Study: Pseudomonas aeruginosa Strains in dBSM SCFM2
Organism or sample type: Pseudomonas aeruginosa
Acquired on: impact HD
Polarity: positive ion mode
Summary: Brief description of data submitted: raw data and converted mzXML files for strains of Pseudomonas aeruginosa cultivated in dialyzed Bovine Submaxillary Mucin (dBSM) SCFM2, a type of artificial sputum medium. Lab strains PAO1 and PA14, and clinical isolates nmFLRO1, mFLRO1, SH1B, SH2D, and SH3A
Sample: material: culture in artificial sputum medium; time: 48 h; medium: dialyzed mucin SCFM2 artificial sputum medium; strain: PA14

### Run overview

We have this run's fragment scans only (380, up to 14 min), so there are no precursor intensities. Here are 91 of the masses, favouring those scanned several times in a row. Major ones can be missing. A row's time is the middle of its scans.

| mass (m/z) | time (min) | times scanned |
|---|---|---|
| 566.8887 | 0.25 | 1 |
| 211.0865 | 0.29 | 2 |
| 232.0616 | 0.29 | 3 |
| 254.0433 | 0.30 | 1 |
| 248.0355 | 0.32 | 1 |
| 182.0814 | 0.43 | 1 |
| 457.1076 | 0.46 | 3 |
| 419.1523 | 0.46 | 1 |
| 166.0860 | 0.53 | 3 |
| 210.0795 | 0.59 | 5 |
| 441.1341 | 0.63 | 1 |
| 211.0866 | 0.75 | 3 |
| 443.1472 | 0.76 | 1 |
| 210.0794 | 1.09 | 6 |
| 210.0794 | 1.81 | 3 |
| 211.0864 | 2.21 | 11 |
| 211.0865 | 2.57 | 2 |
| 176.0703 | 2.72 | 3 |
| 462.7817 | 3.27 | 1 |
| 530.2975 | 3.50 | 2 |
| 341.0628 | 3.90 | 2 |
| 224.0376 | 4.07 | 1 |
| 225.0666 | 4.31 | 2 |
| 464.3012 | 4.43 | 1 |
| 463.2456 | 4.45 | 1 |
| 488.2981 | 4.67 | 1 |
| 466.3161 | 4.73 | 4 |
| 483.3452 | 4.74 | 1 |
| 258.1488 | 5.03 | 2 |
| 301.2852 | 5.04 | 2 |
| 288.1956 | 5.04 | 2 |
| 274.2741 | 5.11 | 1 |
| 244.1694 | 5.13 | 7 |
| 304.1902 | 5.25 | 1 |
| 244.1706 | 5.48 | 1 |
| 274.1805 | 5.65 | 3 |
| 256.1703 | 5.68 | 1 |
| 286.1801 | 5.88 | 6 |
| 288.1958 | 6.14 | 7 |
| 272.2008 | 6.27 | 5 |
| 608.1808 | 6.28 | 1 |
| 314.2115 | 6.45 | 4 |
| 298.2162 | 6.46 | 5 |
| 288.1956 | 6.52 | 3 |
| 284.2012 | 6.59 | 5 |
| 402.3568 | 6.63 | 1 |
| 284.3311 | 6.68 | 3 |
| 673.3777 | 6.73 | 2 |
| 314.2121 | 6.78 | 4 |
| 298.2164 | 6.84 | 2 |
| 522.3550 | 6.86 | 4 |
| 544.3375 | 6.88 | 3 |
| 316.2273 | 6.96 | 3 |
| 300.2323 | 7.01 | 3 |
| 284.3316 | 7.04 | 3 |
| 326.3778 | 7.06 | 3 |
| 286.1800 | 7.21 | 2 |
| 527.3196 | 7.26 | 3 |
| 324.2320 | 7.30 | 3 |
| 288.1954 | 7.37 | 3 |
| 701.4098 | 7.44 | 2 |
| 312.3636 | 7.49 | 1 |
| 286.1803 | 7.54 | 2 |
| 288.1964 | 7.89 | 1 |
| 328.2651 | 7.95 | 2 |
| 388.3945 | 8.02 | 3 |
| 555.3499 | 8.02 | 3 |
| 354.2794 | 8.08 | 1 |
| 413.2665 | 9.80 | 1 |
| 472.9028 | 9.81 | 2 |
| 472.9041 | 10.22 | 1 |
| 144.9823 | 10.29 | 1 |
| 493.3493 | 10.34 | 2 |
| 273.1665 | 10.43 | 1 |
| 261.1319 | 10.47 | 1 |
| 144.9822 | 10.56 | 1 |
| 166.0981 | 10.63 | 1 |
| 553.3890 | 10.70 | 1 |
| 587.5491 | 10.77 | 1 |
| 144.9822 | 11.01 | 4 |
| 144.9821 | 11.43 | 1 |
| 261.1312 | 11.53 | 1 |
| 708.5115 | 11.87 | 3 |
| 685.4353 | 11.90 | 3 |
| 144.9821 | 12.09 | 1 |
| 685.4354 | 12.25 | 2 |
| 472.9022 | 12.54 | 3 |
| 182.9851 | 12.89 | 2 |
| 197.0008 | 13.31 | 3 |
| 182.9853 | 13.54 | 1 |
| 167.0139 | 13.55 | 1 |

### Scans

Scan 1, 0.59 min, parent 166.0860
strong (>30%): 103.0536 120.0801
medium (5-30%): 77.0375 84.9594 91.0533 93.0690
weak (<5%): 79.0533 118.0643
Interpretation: Putatively Phenylalanine (C9H11NO2, [M+H]+): NC(Cc1ccccc1)C(=O)O.
Assigned peaks:
79.0533 C6H7+ (*c1ccccc1)
91.0533 C7H7+ benzyl/tropylium
93.0690 C7H9+ (*Cc1ccccc1)
103.0536 C8H7+
120.0801 C8H10N+ phenylalanine immonium

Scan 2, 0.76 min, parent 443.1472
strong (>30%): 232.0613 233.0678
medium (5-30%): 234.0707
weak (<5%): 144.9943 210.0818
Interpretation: Likely Pyocyanin, C[n+]1c2ccccc2nc2c([O-])cccc21 (C13H10N2O, [2M+Na]+). Class: Diazanaphthalenes. This ion alone may not settle the call.
Assigned peaks:
232.0613 C13H9N2NaO+•
233.0678 C13H10N2NaO+

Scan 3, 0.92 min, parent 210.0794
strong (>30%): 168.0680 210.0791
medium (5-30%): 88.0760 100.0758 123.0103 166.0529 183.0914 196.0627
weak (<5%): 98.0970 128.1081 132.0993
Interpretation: C7H15NO4S, seen as [M+H]+; assigned to 3[N-Morpholino]propane sulfonic acid, O=S(=O)(O)CCCN1CCOCC1.
Structure candidates for C7H15NO4S [M+H]+, most likely first:
97% 3[N-Morpholino]propane sulfonic acid, O=S(=O)(O)CCCN1CCOCC1
3% none of these
Assigned peaks:
88.0760 C4H10NO+ (*N1CCOCC1)
98.0970 C6H12N+
100.0758 C5H10NO+ methylene-morpholinium
123.0103 C3H7O3S+
166.0529 C5H12NO3S+
168.0680 C5H14NO3S+
196.0627 C6H14NO4S+
210.0791 C7H16NO4S+ (precursor)

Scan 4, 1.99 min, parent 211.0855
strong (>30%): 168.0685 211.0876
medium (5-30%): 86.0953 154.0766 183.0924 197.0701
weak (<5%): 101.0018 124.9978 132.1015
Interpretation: Likely Pyocyanin, C[n+]1c2ccccc2nc2c([O-])cccc21 or a close isomer (C13H10N2O, [M+H]+). Class: Diazanaphthalenes.
Structure candidates for C13H10N2O [M+H]+, most likely first:
30% Pyocyanin, C[n+]1c2ccccc2nc2c([O-])cccc21
70% none of these
Assigned peaks:
168.0685 C11H8N2+•
197.0701 C12H9N2O+
211.0876 C13H11N2O+ (precursor)

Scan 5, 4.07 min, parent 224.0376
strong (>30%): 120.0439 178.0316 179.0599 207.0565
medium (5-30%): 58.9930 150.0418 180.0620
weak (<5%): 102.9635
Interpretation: Likely Dihydroaeruginoic acid, O=C(O)C1CSC(c2ccccc2O)=N1 (C10H9NO3S, [M+H]+).
Structure candidates for C10H9NO3S [M+H]+, most likely first:
75% Dihydroaeruginoic acid, O=C(O)C1CSC(c2ccccc2O)=N1
25% none of these
Assigned peaks:
120.0439 C7H6NO+
178.0316 C9H8NOS+

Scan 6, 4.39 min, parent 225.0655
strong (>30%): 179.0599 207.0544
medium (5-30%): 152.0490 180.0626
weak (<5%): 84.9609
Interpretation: C13H8N2O2, seen as [M+H]+; assigned to phenazine-1-carboxylic acid, O=C(O)c1cccc2nc3ccccc3nc12.
Structure candidates for C13H8N2O2 [M+H]+, most likely first:
96% phenazine-1-carboxylic acid, O=C(O)c1cccc2nc3ccccc3nc12
4% none of these
Assigned peaks:
152.0490 C11H6N+
179.0599 C12H7N2+
207.0544 C13H7N2O+

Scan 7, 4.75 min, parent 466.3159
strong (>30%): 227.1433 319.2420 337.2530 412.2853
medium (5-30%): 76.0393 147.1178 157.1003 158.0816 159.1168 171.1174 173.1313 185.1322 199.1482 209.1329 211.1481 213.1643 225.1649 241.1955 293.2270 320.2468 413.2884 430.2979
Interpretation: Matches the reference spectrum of glycocholic acid. Formula C26H43NO6, ion [M+H]+, structure CC(CCC(=O)NCC(=O)O)C1CCC2C3C(O)CC4CC(O)CCC4(C)C3CC(O)C12C.
Assigned peaks:
76.0393 C2H6NO2+
157.1003 C12H13+
158.0816 C7H12NO3+ (*C(C)CCC(=O)NCC(=O)O)
159.1168 C12H15+
171.1174 C13H15+
173.1313 C13H17+
185.1322 C14H17+
199.1482 C15H19+
209.1329 C16H17+
211.1481 C16H19+
213.1643 C16H21+
227.1433 C16H19O+
241.1955 C18H25+
319.2420 C24H31+
337.2530 C24H33O+
412.2853 C26H38NO3+

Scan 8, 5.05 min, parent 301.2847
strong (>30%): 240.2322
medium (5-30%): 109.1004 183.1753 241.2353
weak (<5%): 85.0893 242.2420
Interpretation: Likely lauramidopropyl dimethylamine oxide, CCCCCCCCCCCC(=O)NCCC[N+](C)(C)[O-] or a close isomer (C17H36N2O2, [M+H]+). Class: Fatty Acyls.
Assigned peaks:
109.1004 C8H13+
240.2322 C15H30NO+

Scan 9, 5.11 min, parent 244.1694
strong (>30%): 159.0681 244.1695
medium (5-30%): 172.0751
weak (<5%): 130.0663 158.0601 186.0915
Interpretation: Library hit: HHQ; C16H21NO; [M+H]+; CCCCCCCc1cc(=O)c2ccccc2[nH]1. Stereochemistry is not determined.
Assigned peaks:
158.0601 C10H8NO+ (*Cc1cc(=O)c2ccccc2[nH]1)
159.0681 C10H9NO+•
172.0751 C11H10NO+ (*CCc1cc(=O)c2ccccc2[nH]1)
186.0915 C12H12NO+ (*CCCc1cc(=O)c2ccccc2[nH]1)
244.1695 C16H22NO+ (precursor)

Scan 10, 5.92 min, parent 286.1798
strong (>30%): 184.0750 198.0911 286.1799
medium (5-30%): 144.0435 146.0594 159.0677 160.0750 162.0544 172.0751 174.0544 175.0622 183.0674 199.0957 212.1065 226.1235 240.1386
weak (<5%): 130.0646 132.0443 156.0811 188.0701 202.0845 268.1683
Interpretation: [M+H]+ of C18H23NO2; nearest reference CCCCCC=CCc1c(C)c(O)c2ccccc2[n+]1[O-], or a close isomer.
Assigned peaks:
130.0646 C9H8N+
132.0443 C8H6NO+
144.0435 C9H6NO+
146.0594 C9H8NO+
156.0811 C11H10N+
159.0677 C10H9NO+•
160.0750 C10H10NO+
162.0544 C9H8NO2+
172.0751 C11H10NO+
174.0544 C10H8NO2+
175.0622 C10H9NO2+•
183.0674 C12H9NO+•
184.0750 C12H10NO+
188.0701 C11H10NO2+
198.0911 C13H12NO+
212.1065 C14H14NO+
240.1386 C16H18NO+
268.1683 C18H22NO+
286.1799 C18H24NO2+ (precursor)

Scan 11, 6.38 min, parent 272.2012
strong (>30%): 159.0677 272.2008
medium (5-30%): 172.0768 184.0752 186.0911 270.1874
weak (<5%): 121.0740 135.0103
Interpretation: Likely formula C18H25NO ([M+H]+, ion C18H26NO+). Class: Quinolines and derivatives. A better scan would help confirm this.
Structure candidates for C18H25NO [M+H]+, most likely first:
28% 2-Nonylquinolin-4(1h)-One, CCCCCCCCCc1cc(=O)c2ccccc2[nH]1
72% none of these
Assigned peaks:
159.0677 C10H9NO+•
186.0911 C12H12NO+
272.2008 C18H26NO+ (precursor)

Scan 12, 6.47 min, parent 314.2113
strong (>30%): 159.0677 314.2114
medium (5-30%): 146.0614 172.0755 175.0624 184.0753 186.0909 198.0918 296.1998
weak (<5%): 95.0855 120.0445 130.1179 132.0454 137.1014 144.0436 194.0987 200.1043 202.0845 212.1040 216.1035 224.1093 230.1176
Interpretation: Likely formula C20H27NO2 ([M+H]+, ion C20H28NO2+).
Structure candidates for C20H27NO2 [M+H]+, most likely first:
44% 2-((Z)-undec-4'-enyl)-4-hydroxyquinoline N-oxide, CCCCCCC=CCCCc1cc(O)c2ccccc2[n+]1[O-]
56% none of these
Assigned peaks:
95.0855 C7H11+
120.0445 C7H6NO+
144.0436 C9H6NO+
159.0677 C10H9NO+•
172.0755 C11H10NO+
175.0624 C10H9NO2+•
184.0753 C12H10NO+
186.0909 C12H12NO+
198.0918 C13H12NO+
230.1176 C14H16NO2+
296.1998 C20H26NO+
314.2114 C20H28NO2+ (precursor)

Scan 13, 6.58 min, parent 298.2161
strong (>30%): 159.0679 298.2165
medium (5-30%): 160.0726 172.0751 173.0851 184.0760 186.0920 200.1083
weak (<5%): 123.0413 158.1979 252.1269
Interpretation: Likely formula C20H27NO ([M+H]+, ion C20H28NO+). Class: Quinolines and derivatives. A better scan would help confirm this.
Structure candidates for C20H27NO [M+H]+, most likely first:
21% 2-undec-3-enyl-1H-quinolin-4-one, CCCCCCCC=CCCc1cc(=O)c2ccccc2[nH]1
3% 1-ethyl-2-[(E)-non-1-enyl]quinolin-4-one, CCCCCCCC=Cc1cc(=O)c2ccccc2n1CC
76% none of these
Assigned peaks:
159.0679 C10H9NO+•
172.0751 C11H10NO+
184.0760 C12H10NO+
298.2165 C20H28NO+ (precursor)

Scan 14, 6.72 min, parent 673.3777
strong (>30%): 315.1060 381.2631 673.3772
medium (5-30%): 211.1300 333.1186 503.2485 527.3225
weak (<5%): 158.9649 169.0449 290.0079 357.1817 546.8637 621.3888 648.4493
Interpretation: Tentatively Rha-Rha-C10-C10, CCCCCCCC(CC(=O)O)OC(=O)CC(CCCCCCC)OC1OC(C)C(O)C(O)C1OC1OC(C)C(O)C(O)C1O or a related isomer (C32H58O13, [M+Na]+).
Assigned peaks:
211.1300 C10H20NaO3+
315.1060 C14H19O8+
333.1186 C14H21O9+
381.2631 C22H37O5+
503.2485 C24H39O11+
527.3225 C28H47O9+
673.3772 C32H58NaO13+ (precursor)

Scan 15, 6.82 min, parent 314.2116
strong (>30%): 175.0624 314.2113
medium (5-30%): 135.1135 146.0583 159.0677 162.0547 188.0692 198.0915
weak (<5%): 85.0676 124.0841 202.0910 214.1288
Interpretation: Likely formula C20H27NO2 ([M+H]+, ion C20H28NO2+). A better scan would help confirm this.
Structure candidates for C20H27NO2 [M+H]+, most likely first:
14% CCCCCCCCCC=Cc1cc(=O)c2ccccc2n1O (in silico)
86% none of these
Assigned peaks:
159.0677 C10H9NO+•
162.0547 C9H8NO2+
175.0624 C10H9NO2+•
198.0915 C13H12NO+
314.2113 C20H28NO2+ (precursor)

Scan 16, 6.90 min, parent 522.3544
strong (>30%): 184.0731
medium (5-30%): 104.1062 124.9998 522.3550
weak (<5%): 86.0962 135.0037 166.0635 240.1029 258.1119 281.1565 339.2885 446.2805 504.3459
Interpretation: lysophosphatidylcholine; LPC 18:1; C26H52NO7P; [M+H]+.
Assigned peaks:
86.0962 C5H12N+
104.1062 C5H14NO+
124.9998 C2H6O4P+
184.0731 C5H15NO4P+
504.3459 C26H51NO6P+
522.3550 C26H53NO7P+ (precursor)

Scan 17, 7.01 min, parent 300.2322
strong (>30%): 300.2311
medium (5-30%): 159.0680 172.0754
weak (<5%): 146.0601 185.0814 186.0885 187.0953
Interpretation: Tentatively 2-Undecyl-4(1H)-quinolinone, CCCCCCCCCCCc1cc(=O)c2ccccc2[nH]1 or a related isomer (C20H29NO, [M+H]+). Class: Quinolines and derivatives.
Assigned peaks:
159.0680 C10H9NO+•
172.0754 C11H10NO+
300.2311 C20H30NO+ (precursor)

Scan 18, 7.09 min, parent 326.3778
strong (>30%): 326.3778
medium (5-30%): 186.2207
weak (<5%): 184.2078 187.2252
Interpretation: Didecyl-dimethylammonium, CCCCCCCCCC[N+](C)(C)CCCCCCCCCC or a close isomer (C22H48N, [M]+).
Assigned peaks:
186.2207 C12H28N+
326.3778 C22H48N+ (precursor)

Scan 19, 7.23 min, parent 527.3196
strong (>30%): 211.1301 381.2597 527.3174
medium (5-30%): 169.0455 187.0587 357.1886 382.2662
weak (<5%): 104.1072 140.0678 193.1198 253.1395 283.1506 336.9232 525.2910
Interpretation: Likely Rha-C10-C10, CCCCCCCC(CC(=O)O)OC(=O)CC(CCCCCCC)OC1OC(C)C(O)C(O)C1O or a close isomer (C26H48O9, [M+Na]+).
Assigned peaks:
211.1301 C10H20NaO3+
381.2597 C20H38NaO5+
527.3174 C26H48NaO9+ (precursor)

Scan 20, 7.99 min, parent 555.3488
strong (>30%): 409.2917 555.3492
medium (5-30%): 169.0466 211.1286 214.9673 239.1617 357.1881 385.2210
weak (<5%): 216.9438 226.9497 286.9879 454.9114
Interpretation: Tentatively CCCCCCCCCC(CC(=O)O)OC(=O)CC(CCCCCCC)OC1OC(C)C(O)C(O)C1O or a related isomer (C28H52O9, [M+Na]+).
Structure candidates for C28H52O9 [M+Na]+, most likely first:
40% CCCCCCCCCC(CC(=O)O)OC(=O)CC(CCCCCCC)OC1OC(C)C(O)C(O)C1O
15% CCCCCCCCCC(CC(=O)OC(CCCCCCC)CC(=O)O)OC1OC(C)C(O)C(O)C1O
45% none of these
Assigned peaks:
169.0466 C6H10NaO4+
239.1617 C12H24NaO3+
357.1881 C16H30NaO7+
385.2210 C20H33O7+
409.2917 C22H42NaO5+
555.3492 C28H52NaO9+ (precursor)

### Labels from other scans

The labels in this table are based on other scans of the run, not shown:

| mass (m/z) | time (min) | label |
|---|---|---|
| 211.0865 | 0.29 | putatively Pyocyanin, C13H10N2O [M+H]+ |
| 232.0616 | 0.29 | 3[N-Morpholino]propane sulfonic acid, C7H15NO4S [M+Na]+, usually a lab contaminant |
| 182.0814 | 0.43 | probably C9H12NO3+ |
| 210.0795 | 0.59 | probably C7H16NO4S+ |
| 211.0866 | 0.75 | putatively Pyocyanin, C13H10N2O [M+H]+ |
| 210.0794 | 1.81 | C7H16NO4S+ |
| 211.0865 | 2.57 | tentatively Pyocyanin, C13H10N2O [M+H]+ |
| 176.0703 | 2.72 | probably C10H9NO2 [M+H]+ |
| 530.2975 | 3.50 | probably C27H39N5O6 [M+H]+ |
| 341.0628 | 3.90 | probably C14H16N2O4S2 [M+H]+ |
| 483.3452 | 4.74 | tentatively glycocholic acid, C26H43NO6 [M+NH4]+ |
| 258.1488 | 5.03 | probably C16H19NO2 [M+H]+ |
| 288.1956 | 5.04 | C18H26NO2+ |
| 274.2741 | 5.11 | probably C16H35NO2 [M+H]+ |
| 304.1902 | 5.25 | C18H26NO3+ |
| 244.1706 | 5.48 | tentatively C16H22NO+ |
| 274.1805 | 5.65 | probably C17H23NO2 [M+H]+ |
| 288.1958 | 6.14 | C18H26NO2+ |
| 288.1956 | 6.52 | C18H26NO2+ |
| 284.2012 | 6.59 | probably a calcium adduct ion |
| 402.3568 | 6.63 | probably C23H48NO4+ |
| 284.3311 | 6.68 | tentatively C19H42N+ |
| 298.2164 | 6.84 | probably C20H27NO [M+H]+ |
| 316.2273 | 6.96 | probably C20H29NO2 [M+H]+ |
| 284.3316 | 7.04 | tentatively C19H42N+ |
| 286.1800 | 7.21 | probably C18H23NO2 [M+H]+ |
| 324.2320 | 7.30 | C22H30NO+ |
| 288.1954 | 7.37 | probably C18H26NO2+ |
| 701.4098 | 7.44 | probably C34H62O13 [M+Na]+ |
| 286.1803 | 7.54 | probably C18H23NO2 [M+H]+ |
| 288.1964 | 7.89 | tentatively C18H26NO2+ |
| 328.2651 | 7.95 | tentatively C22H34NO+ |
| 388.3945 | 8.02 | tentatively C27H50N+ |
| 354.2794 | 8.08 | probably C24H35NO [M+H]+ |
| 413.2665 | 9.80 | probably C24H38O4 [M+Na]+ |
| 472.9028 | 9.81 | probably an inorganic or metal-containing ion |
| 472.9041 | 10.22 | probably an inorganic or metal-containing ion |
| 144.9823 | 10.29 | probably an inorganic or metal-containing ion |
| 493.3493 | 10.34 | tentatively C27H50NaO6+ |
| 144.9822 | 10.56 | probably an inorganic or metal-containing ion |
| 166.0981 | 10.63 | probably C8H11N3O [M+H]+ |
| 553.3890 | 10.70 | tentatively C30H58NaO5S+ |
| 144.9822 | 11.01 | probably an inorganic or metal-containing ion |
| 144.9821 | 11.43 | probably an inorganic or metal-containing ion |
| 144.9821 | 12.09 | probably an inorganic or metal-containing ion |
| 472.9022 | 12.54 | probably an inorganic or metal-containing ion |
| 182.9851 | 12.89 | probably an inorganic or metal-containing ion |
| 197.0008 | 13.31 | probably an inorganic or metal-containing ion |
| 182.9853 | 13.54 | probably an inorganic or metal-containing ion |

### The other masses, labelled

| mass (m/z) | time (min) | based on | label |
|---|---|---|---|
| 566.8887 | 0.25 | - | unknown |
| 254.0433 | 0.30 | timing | probably [M+2Na-H]+ of the molecule that gives 232.0616 (3[N-Morpholino]propane sulfonic acid), usually a lab contaminant |
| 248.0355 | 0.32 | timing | probably [M+K]+ of the molecule that gives 232.0616 (3[N-Morpholino]propane sulfonic acid), usually a lab contaminant |
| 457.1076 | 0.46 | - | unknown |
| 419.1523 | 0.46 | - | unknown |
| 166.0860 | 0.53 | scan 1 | putatively Phenylalanine, C9H11NO2 [M+H]+ |
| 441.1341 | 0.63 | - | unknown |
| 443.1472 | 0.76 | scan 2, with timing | probably [2M+Na]+ of the molecule that gives 211.0866 (putatively Pyocyanin) |
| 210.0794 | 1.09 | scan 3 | 3[N-Morpholino]propane sulfonic acid, C7H15NO4S [M+H]+, usually a lab contaminant |
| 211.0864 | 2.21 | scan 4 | likely Pyocyanin or an isomer, C13H10N2O [M+H]+ |
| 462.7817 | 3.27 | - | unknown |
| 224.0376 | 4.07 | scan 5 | likely Dihydroaeruginoic acid, C10H9NO3S [M+H]+ |
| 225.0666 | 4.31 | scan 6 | phenazine-1-carboxylic acid, C13H8N2O2 [M+H]+ |
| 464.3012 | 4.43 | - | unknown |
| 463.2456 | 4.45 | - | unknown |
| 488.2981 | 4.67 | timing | probably [M+Na]+ of the molecule that gives 466.3161 (putatively glycocholic acid) |
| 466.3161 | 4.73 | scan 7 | putatively glycocholic acid, C26H43NO6 [M+H]+ |
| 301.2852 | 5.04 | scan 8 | likely lauramidopropyl dimethylamine oxide or an isomer, C17H36N2O2 [M+H]+, usually a lab contaminant |
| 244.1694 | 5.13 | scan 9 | putatively HHQ, C16H21NO [M+H]+ |
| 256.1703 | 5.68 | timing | probably [M+H-H2O]+ of the molecule that gives 274.1805 (C17H23NO2) |
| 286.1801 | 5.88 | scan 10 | tentatively CCCCCC=CCc1c(C)c(O)c2ccccc2[n+]1[O-] or an isomer, C18H23NO2 [M+H]+ |
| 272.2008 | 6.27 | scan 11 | probably C18H25NO [M+H]+ |
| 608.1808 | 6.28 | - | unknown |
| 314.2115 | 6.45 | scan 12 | probably C20H27NO2 [M+H]+ |
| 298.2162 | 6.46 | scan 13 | probably C20H27NO [M+H]+ |
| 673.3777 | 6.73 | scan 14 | tentatively Rha-Rha-C10-C10 or an isomer, C32H58O13 [M+Na]+ |
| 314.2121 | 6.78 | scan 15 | probably C20H27NO2 [M+H]+ |
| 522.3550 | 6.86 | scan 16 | LPC 18:1, C26H52NO7P [M+H]+ |
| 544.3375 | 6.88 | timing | probably [M+Na]+ of the molecule that gives 522.3550 (LPC 18:1) |
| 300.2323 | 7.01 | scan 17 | tentatively 2-Undecyl-4(1H)-quinolinone or an isomer, C20H29NO [M+H]+ |
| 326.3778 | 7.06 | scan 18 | Didecyl-dimethylammonium or an isomer, C22H48N [M]+, usually a lab contaminant |
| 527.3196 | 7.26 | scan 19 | likely Rha-C10-C10 or an isomer, C26H48O9 [M+Na]+ |
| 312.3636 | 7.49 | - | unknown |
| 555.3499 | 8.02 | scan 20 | tentatively CCCCCCCCCC(CC(=O)O)OC(=O)CC(CCCCCCC)OC1OC(C)C(O)C(O)C1O or an isomer, C28H52O9 [M+Na]+ |
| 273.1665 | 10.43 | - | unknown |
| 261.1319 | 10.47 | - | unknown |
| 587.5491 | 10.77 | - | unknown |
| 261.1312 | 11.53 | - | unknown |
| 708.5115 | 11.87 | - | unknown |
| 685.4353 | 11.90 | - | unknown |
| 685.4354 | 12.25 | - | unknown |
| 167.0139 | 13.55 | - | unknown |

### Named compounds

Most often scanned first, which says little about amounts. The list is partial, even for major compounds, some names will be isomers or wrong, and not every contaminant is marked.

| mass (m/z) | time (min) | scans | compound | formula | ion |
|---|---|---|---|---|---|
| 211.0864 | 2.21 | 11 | likely Pyocyanin or an isomer | C13H10N2O | [M+H]+ |
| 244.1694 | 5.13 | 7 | putatively HHQ | C16H21NO | [M+H]+ |
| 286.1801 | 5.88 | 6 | tentatively CCCCCC=CCc1c(C)c(O)c2ccccc2[n+]1[O-] or an isomer | C18H23NO2 | [M+H]+ |
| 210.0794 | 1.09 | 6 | 3[N-Morpholino]propane sulfonic acid, usually a lab contaminant | C7H15NO4S | [M+H]+ |
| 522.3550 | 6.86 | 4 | LPC 18:1 | C26H52NO7P | [M+H]+ |
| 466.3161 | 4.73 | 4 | putatively glycocholic acid | C26H43NO6 | [M+H]+ |
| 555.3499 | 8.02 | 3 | tentatively CCCCCCCCCC(CC(=O)O)OC(=O)CC(CCCCCCC)OC1OC(C)C(O)C(O)C1O or an isomer | C28H52O9 | [M+Na]+ |
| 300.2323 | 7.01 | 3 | tentatively 2-Undecyl-4(1H)-quinolinone or an isomer | C20H29NO | [M+H]+ |
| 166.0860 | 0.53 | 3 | putatively Phenylalanine | C9H11NO2 | [M+H]+ |
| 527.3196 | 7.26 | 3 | likely Rha-C10-C10 or an isomer | C26H48O9 | [M+Na]+ |
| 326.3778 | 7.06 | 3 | Didecyl-dimethylammonium or an isomer, usually a lab contaminant | C22H48N | [M]+ |
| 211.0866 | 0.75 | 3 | putatively Pyocyanin | C13H10N2O | [M+H]+ |
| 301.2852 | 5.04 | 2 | likely lauramidopropyl dimethylamine oxide or an isomer, usually a lab contaminant | C17H36N2O2 | [M+H]+ |
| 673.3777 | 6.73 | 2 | tentatively Rha-Rha-C10-C10 or an isomer | C32H58O13 | [M+Na]+ |
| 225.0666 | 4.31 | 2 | phenazine-1-carboxylic acid | C13H8N2O2 | [M+H]+ |
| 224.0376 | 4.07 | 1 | likely Dihydroaeruginoic acid | C10H9NO3S | [M+H]+ |